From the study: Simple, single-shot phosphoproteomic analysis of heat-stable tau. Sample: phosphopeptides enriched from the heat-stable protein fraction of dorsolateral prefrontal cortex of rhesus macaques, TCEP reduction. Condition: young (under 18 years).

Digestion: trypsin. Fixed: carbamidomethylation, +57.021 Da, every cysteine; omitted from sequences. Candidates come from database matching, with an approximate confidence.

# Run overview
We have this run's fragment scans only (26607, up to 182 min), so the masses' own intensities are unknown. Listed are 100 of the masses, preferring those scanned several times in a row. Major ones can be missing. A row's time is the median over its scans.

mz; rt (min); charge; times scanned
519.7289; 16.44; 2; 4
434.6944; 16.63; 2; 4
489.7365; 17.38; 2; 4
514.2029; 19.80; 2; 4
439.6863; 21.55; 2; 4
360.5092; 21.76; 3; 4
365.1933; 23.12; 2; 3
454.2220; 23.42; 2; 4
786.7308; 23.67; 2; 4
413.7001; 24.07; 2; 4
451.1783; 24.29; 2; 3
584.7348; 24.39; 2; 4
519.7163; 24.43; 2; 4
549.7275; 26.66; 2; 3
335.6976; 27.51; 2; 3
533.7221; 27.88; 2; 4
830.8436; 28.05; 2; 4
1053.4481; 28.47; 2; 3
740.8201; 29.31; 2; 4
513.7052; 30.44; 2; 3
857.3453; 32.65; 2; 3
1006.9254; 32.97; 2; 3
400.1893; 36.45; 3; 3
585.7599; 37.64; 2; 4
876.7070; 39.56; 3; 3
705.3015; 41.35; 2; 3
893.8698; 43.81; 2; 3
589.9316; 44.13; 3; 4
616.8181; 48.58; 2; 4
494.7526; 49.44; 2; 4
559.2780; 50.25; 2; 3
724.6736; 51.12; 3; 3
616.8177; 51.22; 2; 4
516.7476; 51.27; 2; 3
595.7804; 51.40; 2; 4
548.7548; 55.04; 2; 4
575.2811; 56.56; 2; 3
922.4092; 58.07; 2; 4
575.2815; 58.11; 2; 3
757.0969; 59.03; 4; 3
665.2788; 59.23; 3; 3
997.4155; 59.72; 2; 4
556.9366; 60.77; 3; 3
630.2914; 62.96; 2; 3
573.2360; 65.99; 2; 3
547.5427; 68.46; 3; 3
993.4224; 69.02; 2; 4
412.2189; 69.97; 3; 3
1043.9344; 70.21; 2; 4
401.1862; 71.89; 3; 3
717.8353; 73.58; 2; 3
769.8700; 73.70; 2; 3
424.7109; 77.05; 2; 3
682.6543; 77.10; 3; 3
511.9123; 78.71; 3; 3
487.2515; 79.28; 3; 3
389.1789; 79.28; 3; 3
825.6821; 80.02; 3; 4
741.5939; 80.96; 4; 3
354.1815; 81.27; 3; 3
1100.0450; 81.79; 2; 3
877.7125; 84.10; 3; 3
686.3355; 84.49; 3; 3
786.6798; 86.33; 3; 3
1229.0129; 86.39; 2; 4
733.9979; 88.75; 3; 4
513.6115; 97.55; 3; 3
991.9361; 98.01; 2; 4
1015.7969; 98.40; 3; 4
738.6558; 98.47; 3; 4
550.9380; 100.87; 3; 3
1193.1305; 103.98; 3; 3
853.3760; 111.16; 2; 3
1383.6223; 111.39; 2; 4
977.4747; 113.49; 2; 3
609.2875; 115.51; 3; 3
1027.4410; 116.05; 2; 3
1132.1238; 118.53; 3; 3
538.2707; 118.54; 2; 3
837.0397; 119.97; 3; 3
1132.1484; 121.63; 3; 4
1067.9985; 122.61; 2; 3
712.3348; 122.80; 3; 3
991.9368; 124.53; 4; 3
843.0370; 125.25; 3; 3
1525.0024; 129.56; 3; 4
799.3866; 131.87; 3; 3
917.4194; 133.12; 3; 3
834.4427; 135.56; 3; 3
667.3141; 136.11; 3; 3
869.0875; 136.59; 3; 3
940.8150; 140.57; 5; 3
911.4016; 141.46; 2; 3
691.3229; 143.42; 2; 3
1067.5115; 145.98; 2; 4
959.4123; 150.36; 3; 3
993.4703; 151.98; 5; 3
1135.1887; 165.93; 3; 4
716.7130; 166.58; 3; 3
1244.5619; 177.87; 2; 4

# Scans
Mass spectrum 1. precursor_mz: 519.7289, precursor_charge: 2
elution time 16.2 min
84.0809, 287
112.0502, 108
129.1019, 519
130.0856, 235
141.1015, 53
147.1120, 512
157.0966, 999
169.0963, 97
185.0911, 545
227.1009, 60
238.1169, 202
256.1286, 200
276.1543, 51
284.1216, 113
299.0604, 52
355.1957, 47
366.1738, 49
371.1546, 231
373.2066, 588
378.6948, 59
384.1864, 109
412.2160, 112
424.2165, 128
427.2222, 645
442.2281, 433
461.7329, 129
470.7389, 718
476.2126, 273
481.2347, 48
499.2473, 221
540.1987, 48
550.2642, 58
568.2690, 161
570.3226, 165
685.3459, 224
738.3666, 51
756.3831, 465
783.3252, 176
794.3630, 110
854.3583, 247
Fragment ions: 84.0809 = K-NH3 immonium, 129.1019 = y1-H2O, 130.0856 = y1-NH3, 141.1015 = internal-PA-CO, 147.1120 = y1, 157.0966 = a2, 169.0963 = internal-PA, 185.0911 = b2, 227.1009 = internal-PE, 238.1169 = b3-H2O, 256.1286 = b3, 276.1543 = y2, 284.1216 = internal-PAD, 355.1957 = y3-H2O, 371.1546 = b4, 373.2066 = y3, 378.6948 = y7-H3PO4^2, 412.2160 = internal-PADK, 427.2222 = y8-H3PO4^2, 442.2281 = y4-H3PO4, 470.7389 = precursor-H3PO4^2, 476.2126 = y8^2, 481.2347 = b5-H2O, 499.2473 = b5, 540.1987 = y4, 568.2690 = b6-H3PO4, 570.3226 = y5-H3PO4, 685.3459 = y6-H3PO4, 756.3831 = y7-H3PO4, 783.3252 = y6, 794.3630 = b8-H3PO4, 854.3583 = y7
Top candidate: SPADKS[+79.9663]PEK (99%)

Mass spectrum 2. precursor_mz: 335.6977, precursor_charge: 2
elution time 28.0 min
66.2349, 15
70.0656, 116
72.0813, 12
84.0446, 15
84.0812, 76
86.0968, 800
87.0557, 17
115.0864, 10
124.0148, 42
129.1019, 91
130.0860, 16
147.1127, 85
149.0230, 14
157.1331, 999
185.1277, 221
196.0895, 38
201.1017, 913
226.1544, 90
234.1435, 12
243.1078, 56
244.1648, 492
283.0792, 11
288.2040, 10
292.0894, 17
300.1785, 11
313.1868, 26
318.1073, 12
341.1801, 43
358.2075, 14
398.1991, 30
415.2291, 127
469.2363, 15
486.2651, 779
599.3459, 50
Fragment ions: 70.0656 = P immonium, 84.0812 = K-NH3 immonium, 86.0968 = L/I immonium, 87.0557 = N immonium, 129.1019 = y1-H2O, 130.0860 = y1-NH3, 147.1127 = y1, 157.1331 = a2, 185.1277 = b2, 226.1544 = y2-H2O, 243.1078 = internal-AGN, 244.1648 = y2, 300.1785 = y6^2, 313.1868 = b4, 341.1801 = y3-NH3, 358.2075 = y3, 398.1991 = y4-NH3, 415.2291 = y4, 469.2363 = y5-NH3, 486.2651 = y5, 599.3459 = y6
Top candidate: ALAGNPK (99%)

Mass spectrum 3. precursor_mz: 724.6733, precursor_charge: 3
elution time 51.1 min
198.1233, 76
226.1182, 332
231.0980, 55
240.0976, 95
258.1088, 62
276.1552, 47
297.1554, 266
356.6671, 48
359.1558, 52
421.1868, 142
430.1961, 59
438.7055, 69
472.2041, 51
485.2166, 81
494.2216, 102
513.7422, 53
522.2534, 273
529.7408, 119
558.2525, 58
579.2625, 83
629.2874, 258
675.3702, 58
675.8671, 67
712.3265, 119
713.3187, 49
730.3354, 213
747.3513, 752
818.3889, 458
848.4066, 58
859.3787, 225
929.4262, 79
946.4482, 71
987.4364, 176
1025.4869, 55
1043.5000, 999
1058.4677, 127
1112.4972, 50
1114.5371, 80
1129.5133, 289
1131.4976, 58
Fragment ions: 198.1233 = internal-PQ-CO, 226.1182 = internal-PQ, 231.0980 = internal-TE, 240.0976 = internal-EQ-H2O, 258.1088 = internal-EQ, 276.1552 = y2, 297.1554 = b3-H2O, 356.6671 = b8-H2O^2, 359.1558 = internal-TEQ, 421.1868 = b9-H2O^2, 430.1961 = b9^2, 472.2041 = internal-PASSE, 485.2166 = b10-H2O^2, 494.2216 = b10^2, 513.7422 = y10-NH3^2, 522.2534 = y10^2, 529.7408 = b11^2, 558.2525 = b6, 579.2625 = y5, 629.2874 = b7, 712.3265 = b8-H2O, 730.3354 = b8, 747.3513 = y7, 818.3889 = y8, 859.3787 = b9, 929.4262 = y19^2, 946.4482 = y9, 987.4364 = b10, 1025.4869 = y10-H2O, 1043.5000 = y10, 1058.4677 = b11, 1114.5371 = y11, 1129.5133 = b12
Top candidate: KGEGDAATEQAAPQAPASSEEK (99%)

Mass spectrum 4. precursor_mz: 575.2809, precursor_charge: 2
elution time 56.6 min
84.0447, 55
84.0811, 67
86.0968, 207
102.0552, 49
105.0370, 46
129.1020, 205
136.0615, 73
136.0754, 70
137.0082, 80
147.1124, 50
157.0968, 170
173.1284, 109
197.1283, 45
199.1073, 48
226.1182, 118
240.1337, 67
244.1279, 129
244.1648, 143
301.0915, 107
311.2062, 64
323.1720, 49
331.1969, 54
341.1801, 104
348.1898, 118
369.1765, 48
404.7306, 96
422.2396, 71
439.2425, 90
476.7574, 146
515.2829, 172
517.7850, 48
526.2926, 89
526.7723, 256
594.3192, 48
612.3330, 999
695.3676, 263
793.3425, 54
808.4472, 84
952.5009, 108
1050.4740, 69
Fragment ions: 84.0811 = K-NH3 immonium, 86.0968 = L/I immonium, 129.1020 = a2, 147.1124 = y1, 157.0968 = b2, 226.1182 = b3-H2O, 244.1279 = b3, 244.1648 = y2, 331.1969 = y3, 348.1898 = y7-H3PO4^2, 369.1765 = internal-PPSS, 404.7306 = y8-H3PO4^2, 476.7574 = y10-H3PO4^2, 515.2829 = y5, 526.2926 = precursor-H3PO4^2, 594.3192 = y6-H2O, 612.3330 = y6, 695.3676 = y7-H3PO4, 793.3425 = y7, 808.4472 = y8-H3PO4, 952.5009 = y10-H3PO4, 1050.4740 = y10
Top candidate: VGSLT[+79.9663]PPSSPK (99%)

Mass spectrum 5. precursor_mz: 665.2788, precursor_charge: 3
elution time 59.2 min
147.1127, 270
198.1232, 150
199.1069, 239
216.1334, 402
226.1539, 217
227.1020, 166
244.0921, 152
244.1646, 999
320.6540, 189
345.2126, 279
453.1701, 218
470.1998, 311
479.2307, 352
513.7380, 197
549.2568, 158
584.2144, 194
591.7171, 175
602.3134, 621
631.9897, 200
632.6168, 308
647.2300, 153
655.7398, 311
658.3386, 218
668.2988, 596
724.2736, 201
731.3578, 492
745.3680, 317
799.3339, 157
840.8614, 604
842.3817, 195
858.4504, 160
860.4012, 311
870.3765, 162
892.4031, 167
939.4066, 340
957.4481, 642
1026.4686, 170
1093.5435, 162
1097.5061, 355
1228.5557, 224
Fragment ions: 147.1127 = y1, 198.1232 = b2-H2O, 199.1069 = b2-NH3, 216.1334 = b2, 226.1539 = y2-H2O, 227.1020 = internal-PE, 244.1646 = y2, 345.2126 = y3, 453.1701 = internal-DEAH, 470.1998 = b9-H3PO4^2, 479.2307 = y9^2, 513.7380 = y10-H3PO4^2, 549.2568 = y11-H3PO4^2, 602.3134 = y6, 632.6168 = precursor-H3PO4^3, 668.2988 = b6, 731.3578 = y7, 799.3339 = b7, 840.8614 = y16-H3PO4^2, 842.3817 = y8-H2O, 860.4012 = y8, 870.3765 = b8, 939.4066 = b9-H3PO4, 957.4481 = y9, 1026.4686 = y10-H3PO4, 1097.5061 = y11-H3PO4, 1228.5557 = y12-H3PO4
Top candidate: SKDEAHMAS[+79.9663]PEEGAETPK (99%)

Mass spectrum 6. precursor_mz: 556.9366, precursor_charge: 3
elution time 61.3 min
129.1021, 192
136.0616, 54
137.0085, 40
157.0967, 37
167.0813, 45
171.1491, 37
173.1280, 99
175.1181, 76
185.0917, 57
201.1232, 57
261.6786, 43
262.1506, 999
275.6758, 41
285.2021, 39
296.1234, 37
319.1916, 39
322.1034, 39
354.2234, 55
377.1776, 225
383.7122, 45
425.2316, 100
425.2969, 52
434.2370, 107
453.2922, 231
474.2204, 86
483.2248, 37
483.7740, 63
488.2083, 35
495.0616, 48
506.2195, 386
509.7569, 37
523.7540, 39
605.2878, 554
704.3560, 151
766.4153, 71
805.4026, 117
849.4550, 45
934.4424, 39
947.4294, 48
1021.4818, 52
Fragment ions: 157.0967 = internal-PS-CO, 167.0813 = internal-PS-H2O, 173.1280 = internal-TV-CO, 175.1181 = y1, 185.0917 = internal-PS, 201.1232 = internal-TV, 262.1506 = y2, 275.6758 = b5-H3PO4^2, 285.2021 = b2, 319.1916 = b6-H3PO4^2, 354.2234 = b3-H3PO4, 377.1776 = y3, 383.7122 = b7-H3PO4^2, 434.2370 = b8-H3PO4^2, 453.2922 = b4-H3PO4, 474.2204 = b8-H2O^2, 483.2248 = b8^2, 483.7740 = b9-H3PO4^2, 488.2083 = y4-H2O, 506.2195 = y4, 523.7540 = b9-H2O^2, 605.2878 = y5, 704.3560 = y6, 766.4153 = b7-H3PO4, 805.4026 = y7, 934.4424 = y8, 947.4294 = b8-H2O, 1021.4818 = y9
Top candidate: RKS[+79.9663]VPSETVVEDSR (99%)

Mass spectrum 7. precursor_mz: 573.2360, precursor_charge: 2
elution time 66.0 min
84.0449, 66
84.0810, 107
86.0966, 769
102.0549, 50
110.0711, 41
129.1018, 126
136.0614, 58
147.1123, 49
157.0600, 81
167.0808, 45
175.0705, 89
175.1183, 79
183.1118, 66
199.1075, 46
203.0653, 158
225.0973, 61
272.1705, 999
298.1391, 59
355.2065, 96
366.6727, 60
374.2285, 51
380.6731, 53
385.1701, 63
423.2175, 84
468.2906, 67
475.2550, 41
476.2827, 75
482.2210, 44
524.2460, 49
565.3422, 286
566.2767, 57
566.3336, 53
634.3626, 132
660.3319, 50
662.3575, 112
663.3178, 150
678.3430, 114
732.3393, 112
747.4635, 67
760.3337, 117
Fragment ions: 86.0966 = L/I immonium, 175.0705 = a2, 175.1183 = y1, 203.0653 = b2, 272.1705 = y2, 298.1391 = b3-H2O, 355.2065 = y3-H3PO4, 366.6727 = y6-H3PO4^2, 385.1701 = b4-H3PO4, 423.2175 = y7-H3PO4^2, 468.2906 = y4-H3PO4, 482.2210 = b5-H3PO4, 524.2460 = precursor-H3PO4^2, 565.3422 = y5-H3PO4, 663.3178 = y5, 732.3393 = y6-H3PO4
Top candidate: SDIS[+79.9663]PLT[+79.9663]PR (99%)

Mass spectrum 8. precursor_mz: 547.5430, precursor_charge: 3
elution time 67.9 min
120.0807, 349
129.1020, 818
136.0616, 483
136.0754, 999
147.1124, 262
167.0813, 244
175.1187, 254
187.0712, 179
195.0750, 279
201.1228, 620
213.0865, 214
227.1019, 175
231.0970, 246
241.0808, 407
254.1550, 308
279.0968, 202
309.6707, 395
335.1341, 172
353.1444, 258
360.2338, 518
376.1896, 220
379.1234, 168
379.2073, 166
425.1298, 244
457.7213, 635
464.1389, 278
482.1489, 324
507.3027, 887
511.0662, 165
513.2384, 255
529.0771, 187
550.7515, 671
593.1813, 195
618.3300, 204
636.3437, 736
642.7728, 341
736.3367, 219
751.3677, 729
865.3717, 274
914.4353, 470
Fragment ions: 120.0807 = F immonium, 129.1020 = y1-H2O, 136.0754 = Y immonium, 147.1124 = y1, 187.0712 = internal-GE, 231.0970 = a2, 241.0808 = b2-H2O, 254.1550 = y4^2, 279.0968 = internal-YD, 309.6707 = y5-H2O^2, 360.2338 = y3, 376.1896 = y6^2, 457.7213 = y7^2, 507.3027 = y4, 513.2384 = y8-H2O^2, 550.7515 = y9^2, 618.3300 = y5-H2O, 636.3437 = y5, 642.7728 = y11-H3PO4^2, 751.3677 = y6, 914.4353 = y7
Top candidate: EES[+79.9663]DGEYDEFGRK (99%)

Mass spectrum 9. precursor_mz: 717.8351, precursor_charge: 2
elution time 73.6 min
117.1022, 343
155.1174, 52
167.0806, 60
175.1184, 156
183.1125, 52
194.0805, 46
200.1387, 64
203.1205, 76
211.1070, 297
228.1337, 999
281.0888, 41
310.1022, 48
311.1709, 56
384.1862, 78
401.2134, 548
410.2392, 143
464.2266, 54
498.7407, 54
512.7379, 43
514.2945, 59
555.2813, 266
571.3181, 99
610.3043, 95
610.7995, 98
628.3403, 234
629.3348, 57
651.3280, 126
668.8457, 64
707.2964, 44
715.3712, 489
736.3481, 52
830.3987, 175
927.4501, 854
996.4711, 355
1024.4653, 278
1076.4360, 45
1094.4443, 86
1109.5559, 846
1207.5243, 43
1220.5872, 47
Fragment ions: 175.1184 = y1, 200.1387 = a2, 211.1070 = b2-NH3, 228.1337 = b2, 281.0888 = internal-IS[+79.9663], 384.1862 = y3-NH3, 401.2134 = y3, 410.2392 = b4-H3PO4, 464.2266 = y9^2, 498.7407 = y10-H3PO4^2, 514.2945 = y4, 555.2813 = y11-H3PO4^2, 571.3181 = y5, 628.3403 = y6, 668.8457 = precursor-H3PO4^2, 715.3712 = y7, 830.3987 = y8, 927.4501 = y9, 996.4711 = y10-H3PO4, 1076.4360 = y10-H2O, 1094.4443 = y10, 1109.5559 = y11-H3PO4, 1207.5243 = y11
Top candidate: VQIS[+79.9663]PDSGGLPER (99%)

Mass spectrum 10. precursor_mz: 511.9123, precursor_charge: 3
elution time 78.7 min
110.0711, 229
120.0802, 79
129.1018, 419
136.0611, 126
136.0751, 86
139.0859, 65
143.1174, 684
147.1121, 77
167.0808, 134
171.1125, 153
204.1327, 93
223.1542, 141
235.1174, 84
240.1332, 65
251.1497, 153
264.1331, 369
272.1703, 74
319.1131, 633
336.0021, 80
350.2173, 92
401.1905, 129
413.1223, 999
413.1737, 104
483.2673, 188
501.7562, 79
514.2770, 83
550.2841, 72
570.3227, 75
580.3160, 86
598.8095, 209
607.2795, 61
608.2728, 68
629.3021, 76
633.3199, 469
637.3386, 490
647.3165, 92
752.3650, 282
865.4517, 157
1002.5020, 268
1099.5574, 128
Fragment ions: 110.0711 = H immonium, 143.1174 = a2, 171.1125 = b2, 223.1542 = internal-HL-CO, 235.1174 = internal-PH, 240.1332 = b3-H3PO4, 251.1497 = internal-HL, 272.1703 = y2, 483.2673 = y4, 501.7562 = y9^2, 550.2841 = y10^2, 580.3160 = y5, 598.8095 = y11^2, 633.3199 = y12-H3PO4^2, 637.3386 = y6, 752.3650 = y7, 865.4517 = y8, 1002.5020 = y9, 1099.5574 = y10
Top candidate: AVS[+79.9663]PPHLDGPPNPR (99%)

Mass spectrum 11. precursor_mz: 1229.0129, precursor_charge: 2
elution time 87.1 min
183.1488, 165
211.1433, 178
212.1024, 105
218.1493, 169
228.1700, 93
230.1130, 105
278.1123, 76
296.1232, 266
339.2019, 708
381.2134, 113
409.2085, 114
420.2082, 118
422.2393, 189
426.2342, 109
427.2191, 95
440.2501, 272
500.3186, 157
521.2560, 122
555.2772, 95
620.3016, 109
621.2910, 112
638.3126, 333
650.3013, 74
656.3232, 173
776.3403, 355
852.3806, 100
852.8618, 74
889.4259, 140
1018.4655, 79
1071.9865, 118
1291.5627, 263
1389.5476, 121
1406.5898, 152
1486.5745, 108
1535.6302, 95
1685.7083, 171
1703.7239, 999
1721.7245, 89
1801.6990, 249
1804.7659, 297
Fragment ions: 183.1488 = internal-PL-CO, 211.1433 = internal-PL, 212.1024 = internal-QT-H2O, 218.1493 = y2, 230.1130 = internal-QT, 296.1232 = b3-H2O, 339.2019 = internal-PLQ, 409.2085 = b4-H2O, 420.2082 = y4, 426.2342 = internal-SPLQ, 427.2191 = b4, 440.2501 = internal-PLQT, 521.2560 = y5, 555.2772 = b5, 638.3126 = b6-H2O, 650.3013 = y6, 656.3232 = b6, 776.3403 = y8-H3PO4, 889.4259 = y9-H3PO4, 1018.4655 = y10-H3PO4, 1071.9865 = y21-H3PO4^2, 1291.5627 = y13-H3PO4, 1389.5476 = y13, 1406.5898 = y14-H3PO4, 1535.6302 = y15-H3PO4, 1703.7239 = y17-H3PO4, 1801.6990 = y17, 1804.7659 = y18-H3PO4
Top candidate: ESPLQTPAEDGSEELGS[+79.9663]ETSDAK (99%)

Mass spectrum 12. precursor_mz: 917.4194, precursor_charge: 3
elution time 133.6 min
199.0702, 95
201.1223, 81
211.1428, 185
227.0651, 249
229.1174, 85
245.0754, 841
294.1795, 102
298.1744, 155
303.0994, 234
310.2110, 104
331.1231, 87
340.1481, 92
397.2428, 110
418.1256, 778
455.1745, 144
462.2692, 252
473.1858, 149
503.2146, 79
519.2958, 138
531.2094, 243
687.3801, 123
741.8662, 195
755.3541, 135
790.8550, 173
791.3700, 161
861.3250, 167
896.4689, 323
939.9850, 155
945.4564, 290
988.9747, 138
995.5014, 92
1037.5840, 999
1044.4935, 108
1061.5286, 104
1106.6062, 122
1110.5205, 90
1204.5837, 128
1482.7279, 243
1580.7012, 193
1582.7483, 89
Fragment ions: 201.1223 = internal-DL-CO, 211.1428 = internal-PL, 227.0651 = internal-ED-H2O, 229.1174 = internal-DL, 245.0754 = internal-ED, 294.1795 = y2, 298.1744 = internal-SPL, 303.0994 = b2, 310.2110 = internal-PLV, 331.1231 = internal-DQS, 397.2428 = internal-SPLV, 418.1256 = b3, 462.2692 = y4, 473.1858 = internal-EDLD, 503.2146 = a4, 519.2958 = y9^2, 531.2094 = b4, 687.3801 = y6, 741.8662 = y14-H3PO4^2, 790.8550 = y14^2, 861.3250 = b7, 896.4689 = y17-H3PO4^2, 939.9850 = y18-H3PO4^2, 945.4564 = y17^2, 988.9747 = y18^2, 1037.5840 = y9, 1044.4935 = y19-NH3^2, 1061.5286 = y20-H3PO4^2, 1106.6062 = y10-H3PO4, 1110.5205 = y20^2, 1204.5837 = y10, 1482.7279 = y14-H3PO4, 1580.7012 = y14
Top candidate: [+42.0106]-MEDLDQSPLVSSSDS[+79.9663]PPRPQPAFK (90%)

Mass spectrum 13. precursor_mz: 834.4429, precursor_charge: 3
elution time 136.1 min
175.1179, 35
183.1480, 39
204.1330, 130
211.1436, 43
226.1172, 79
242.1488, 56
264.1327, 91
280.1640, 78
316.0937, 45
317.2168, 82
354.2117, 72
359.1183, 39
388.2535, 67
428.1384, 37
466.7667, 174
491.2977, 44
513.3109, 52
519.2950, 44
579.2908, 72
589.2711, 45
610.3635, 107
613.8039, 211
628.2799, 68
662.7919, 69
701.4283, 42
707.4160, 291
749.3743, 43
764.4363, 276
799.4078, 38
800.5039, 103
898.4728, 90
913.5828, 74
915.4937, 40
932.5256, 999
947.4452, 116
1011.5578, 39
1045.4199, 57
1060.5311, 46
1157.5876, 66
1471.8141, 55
Fragment ions: 175.1179 = y1, 183.1480 = internal-PI-CO, 211.1436 = internal-PI, 226.1172 = internal-PQ, 242.1488 = internal-IQ, 264.1327 = b3-H3PO4, 354.2117 = y6^2, 359.1183 = internal-QDD, 466.7667 = y9^2, 491.2977 = b5-H3PO4, 513.3109 = y4, 589.2711 = b5, 610.3635 = y5, 701.4283 = b7-H3PO4, 707.4160 = y6, 764.4363 = y7, 799.4078 = b7, 800.5039 = b8-H3PO4, 898.4728 = b8, 913.5828 = b9-H3PO4, 915.4937 = y9-NH3, 932.5256 = y9, 1011.5578 = b9, 1471.8141 = b14-H3PO4
Top candidate: S[+79.9663]PPKVPIVIQDDSLPAGPPPQIR (99%)

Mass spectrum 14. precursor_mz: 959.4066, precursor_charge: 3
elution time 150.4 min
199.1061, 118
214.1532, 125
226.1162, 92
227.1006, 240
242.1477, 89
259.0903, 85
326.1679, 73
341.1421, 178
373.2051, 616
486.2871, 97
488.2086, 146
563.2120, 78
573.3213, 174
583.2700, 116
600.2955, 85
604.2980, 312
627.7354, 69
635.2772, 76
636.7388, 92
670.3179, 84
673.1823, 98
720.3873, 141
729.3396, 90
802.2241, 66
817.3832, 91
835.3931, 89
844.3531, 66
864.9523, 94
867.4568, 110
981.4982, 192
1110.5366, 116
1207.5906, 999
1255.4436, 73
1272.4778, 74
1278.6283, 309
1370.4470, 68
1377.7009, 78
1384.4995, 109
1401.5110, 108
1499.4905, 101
Fragment ions: 199.1061 = internal-PE-CO, 214.1532 = a2, 227.1006 = internal-PE, 242.1477 = b2, 259.0903 = internal-EE, 326.1679 = b3-NH3, 341.1421 = internal-PEN, 373.2051 = y3, 486.2871 = y4, 488.2086 = internal-PENF, 573.3213 = y5, 583.2700 = b5-NH3, 600.2955 = b5, 604.2980 = y10^2, 635.2772 = internal-PENFF, 720.3873 = y6, 729.3396 = b6, 844.3531 = b7, 867.4568 = y7, 981.4982 = y8, 1110.5366 = y9, 1207.5906 = y10, 1272.4778 = b11-H3PO4, 1278.6283 = y11, 1370.4470 = b11, 1377.7009 = y12, 1401.5110 = b12-H3PO4, 1499.4905 = b12
Top candidate: QITQEEDDS[+79.9663]DEEVAPENFFSLPEK (99%)

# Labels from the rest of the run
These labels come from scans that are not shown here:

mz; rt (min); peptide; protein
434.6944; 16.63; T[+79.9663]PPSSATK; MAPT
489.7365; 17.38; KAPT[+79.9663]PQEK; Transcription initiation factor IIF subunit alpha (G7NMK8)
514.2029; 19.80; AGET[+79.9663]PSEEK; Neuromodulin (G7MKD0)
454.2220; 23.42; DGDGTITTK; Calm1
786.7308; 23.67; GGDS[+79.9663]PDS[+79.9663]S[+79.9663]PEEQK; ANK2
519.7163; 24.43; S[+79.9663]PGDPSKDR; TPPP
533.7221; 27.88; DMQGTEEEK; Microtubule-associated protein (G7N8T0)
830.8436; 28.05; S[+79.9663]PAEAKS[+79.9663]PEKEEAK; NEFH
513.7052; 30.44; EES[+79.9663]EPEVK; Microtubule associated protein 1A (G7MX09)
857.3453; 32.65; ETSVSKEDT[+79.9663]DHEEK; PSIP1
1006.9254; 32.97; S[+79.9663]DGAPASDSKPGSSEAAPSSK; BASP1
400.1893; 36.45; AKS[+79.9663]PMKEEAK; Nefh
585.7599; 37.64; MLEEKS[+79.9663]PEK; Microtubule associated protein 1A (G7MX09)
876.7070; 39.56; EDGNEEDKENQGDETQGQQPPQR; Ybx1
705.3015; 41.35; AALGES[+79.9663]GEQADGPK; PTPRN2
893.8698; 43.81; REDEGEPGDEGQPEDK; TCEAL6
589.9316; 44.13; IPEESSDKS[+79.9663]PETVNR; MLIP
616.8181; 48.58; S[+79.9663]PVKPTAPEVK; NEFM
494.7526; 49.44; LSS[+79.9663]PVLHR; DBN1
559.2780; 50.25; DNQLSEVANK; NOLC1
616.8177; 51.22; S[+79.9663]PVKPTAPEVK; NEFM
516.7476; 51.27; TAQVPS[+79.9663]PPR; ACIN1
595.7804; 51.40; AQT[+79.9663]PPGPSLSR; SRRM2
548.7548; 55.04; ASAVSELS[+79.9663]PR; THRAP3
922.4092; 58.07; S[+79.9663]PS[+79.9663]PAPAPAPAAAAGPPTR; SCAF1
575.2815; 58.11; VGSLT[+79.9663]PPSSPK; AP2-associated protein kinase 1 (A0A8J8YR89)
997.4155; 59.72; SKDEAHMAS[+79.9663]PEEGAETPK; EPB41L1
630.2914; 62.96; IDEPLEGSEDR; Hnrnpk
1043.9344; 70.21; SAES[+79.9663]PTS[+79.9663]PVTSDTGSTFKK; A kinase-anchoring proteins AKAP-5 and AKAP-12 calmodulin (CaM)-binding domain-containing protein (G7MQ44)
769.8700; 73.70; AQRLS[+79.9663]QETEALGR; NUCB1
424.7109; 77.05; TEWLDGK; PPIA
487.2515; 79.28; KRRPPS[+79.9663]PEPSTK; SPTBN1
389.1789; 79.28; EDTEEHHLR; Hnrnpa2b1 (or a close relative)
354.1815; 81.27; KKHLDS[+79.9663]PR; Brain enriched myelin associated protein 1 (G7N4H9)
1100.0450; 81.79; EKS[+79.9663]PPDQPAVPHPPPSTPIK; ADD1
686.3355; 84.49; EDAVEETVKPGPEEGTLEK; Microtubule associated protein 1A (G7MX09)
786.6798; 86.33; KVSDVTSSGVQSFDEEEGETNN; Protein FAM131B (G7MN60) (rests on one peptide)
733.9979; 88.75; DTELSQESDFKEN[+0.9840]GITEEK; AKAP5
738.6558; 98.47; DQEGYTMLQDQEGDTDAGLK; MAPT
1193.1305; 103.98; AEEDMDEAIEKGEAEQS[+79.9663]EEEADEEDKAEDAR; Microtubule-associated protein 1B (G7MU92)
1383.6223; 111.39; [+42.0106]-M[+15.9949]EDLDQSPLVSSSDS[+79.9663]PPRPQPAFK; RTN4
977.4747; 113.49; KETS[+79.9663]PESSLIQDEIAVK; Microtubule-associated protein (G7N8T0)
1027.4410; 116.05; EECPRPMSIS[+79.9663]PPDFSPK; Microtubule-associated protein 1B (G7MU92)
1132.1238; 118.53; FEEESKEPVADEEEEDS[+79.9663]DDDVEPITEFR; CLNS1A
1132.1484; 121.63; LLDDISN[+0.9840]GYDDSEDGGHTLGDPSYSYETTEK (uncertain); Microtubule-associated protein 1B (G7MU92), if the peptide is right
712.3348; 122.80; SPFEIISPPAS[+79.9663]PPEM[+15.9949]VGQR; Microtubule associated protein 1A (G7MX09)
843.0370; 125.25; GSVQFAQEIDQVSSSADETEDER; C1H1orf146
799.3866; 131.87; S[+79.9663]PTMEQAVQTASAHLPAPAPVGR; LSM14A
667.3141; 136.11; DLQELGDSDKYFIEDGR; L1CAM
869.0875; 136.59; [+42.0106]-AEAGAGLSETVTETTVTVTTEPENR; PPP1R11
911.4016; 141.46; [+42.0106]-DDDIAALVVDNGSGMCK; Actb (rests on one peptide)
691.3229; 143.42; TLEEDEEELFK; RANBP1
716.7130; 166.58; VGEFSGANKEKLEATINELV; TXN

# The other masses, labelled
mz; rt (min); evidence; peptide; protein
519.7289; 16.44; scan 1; SPADKS[+79.9663]PEK; NEFH
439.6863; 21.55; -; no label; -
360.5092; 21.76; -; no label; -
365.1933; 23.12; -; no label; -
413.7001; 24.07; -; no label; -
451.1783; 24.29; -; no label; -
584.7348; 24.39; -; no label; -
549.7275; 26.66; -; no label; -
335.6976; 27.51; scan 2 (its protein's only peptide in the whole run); ALAGNPK; SH3BGRL3 (rests on one peptide)
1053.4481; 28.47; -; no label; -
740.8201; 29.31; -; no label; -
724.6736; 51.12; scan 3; KGEGDAATEQAAPQAPASSEEK; Neuromodulin (G7MKD0)
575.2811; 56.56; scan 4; VGSLT[+79.9663]PPSSPK; AP2-associated protein kinase 1 (A0A8J8YR89)
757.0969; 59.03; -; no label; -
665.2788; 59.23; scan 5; SKDEAHMAS[+79.9663]PEEGAETPK; EPB41L1
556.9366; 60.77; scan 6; RKS[+79.9663]VPSETVVEDSR; Microtubule-associated protein (G7N8T0)
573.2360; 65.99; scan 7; SDIS[+79.9663]PLT[+79.9663]PR; Microtubule-associated protein 1B (G7MU92)
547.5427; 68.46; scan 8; EES[+79.9663]DGEYDEFGRK; Zinc finger Ran-binding domain-containing protein 2 (A0A1D5Q8F9)
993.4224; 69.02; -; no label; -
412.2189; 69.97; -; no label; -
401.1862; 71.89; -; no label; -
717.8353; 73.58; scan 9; VQIS[+79.9663]PDSGGLPER; KHSRP
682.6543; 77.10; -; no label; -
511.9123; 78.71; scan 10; AVS[+79.9663]PPHLDGPPNPR; Protein PML (G7NHK9)
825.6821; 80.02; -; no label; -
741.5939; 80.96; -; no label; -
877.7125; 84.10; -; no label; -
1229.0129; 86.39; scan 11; ESPLQTPAEDGSEELGS[+79.9663]ETSDAK; MAPT
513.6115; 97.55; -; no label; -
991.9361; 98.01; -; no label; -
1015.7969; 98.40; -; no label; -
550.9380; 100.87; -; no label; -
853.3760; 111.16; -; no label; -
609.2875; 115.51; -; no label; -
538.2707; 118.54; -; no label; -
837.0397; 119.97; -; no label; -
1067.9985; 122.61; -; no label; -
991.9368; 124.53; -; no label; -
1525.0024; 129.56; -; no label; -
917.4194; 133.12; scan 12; [+42.0106]-MEDLDQSPLVSSSDS[+79.9663]PPRPQPAFK; RTN4
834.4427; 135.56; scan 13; S[+79.9663]PPKVPIVIQDDSLPAGPPPQIR; SUZ domain-containing protein (G7MH48)
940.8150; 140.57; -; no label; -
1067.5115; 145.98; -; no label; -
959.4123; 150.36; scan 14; QITQEEDDS[+79.9663]DEEVAPENFFSLPEK; PRCC
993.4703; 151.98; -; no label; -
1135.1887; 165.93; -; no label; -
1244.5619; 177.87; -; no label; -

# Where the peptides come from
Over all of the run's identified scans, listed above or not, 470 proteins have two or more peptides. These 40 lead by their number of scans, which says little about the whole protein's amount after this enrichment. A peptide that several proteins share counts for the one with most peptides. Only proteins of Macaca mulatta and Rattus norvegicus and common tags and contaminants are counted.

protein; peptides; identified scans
Microtubule-associated protein (EGK_04746, G7N8T0); 108; 1023
Microtubule-associated protein 1B (EGK_16567, G7MU92); 96; 910
Microtubule associated protein 1A (EGK_17426, G7MX09); 76; 723
Microtubule-associated protein tau (MAPT, P57786); 39; 512
Neurofilament medium polypeptide (NEFM, F6XT64); 46; 402
Stathmin (Stmn1, P13668, Rattus norvegicus); 17; 396
Neuromodulin (EGK_11312, G7MKD0); 33; 381
Bassoon presynaptic cytomatrix protein (BSN, F7G7A7); 36; 362
Ankyrin 2 (ANK2, F7H4E8); 64; 328
Nuclear casein kinase and cyclin dependent kinase substrate 1 (NUCKS1, A0A5F7ZFR6); 23; 265
Neurofilament heavy polypeptide (NEFH, A0A5F7ZGF5); 35; 262
Calmodulin-1 (Calm1, P0DP29, Rattus norvegicus); 18; 258
A kinase-anchoring proteins AKAP-5 and AKAP-12 calmodulin (CaM)-binding domain-containing protein (EGK_15252, G7MQ44); 36; 161
Secretogranin-1 (CHGB, A0A5F8A667); 26; 144
Dematin (DMTN, I0FPW9); 13; 141
Syntaxin-1B (Stx1b, P61265, Rattus norvegicus); 4; 135
Elongation factor 1-beta (EEF1B2, I0FGN5); 7; 133
Creatine kinase B-type (CKB, A0A1D5RHN0); 12; 117
Ubiquitin-ribosomal protein eL40 fusion protein (Uba52, P62986, Rattus norvegicus) (or a close relative); 13; 109
SH3-containing GRB2-like protein 3-interacting protein 1 (SGIP1, F7HM60); 18; 108
Protein piccolo (PCLO, F7HKA9); 28; 102
Transcription elongation factor A like 6 (TCEAL6, F6V1R2); 6; 100
Synaptosomal-associated protein 25 (SNAP25, P60877); 18; 98
Transcription elongation factor A like 5 (TCEAL5, F6XD25); 6; 97
Serine/arginine repetitive matrix 2 (SRRM2, A0A1D5RIX1); 43; 95
AHNAK nucleoprotein (AHNAK, F6S2X3); 35; 93
Myristoylated alanine-rich C-kinase substrate (MARCKS, A0A1D5Q102); 14; 92
Myc box-dependent-interacting protein 1 (EGK_05768, G7NB43); 7; 92
Adducin 2 (ADD2, F7CGX1); 20; 91
Transcription elongation factor A protein-like 3 (TCEAL3, H9FQJ4); 11; 90
Src substrate cortactin (CTTN, A0A1D5RDP4); 9; 89
Microtubule-associated protein (MAP4, F7BEU8); 18; 85
Nucleophosmin (NPM1, F7AWJ2); 11; 83
Microtubule associated protein 6 (MAP6, A0A5F8AFI8); 13; 80
Reticulon (RTN4, F6UZQ6); 12; 79
Apoptotic chromatin condensation inducer in the nucleus (ACIN1, A0A1D5QZ94); 20; 76
ATPase inhibitor, mitochondrial (ATP5IF1, F6ZXX7); 4; 76
Brain abundant membrane attached signal protein 1 (BASP1, H9ERL9); 13; 71
Heparin binding growth factor (HDGF, H9EWD6); 12; 71
Eukaryotic translation initiation factor 4B (EIF4B, I0FPS4); 14; 70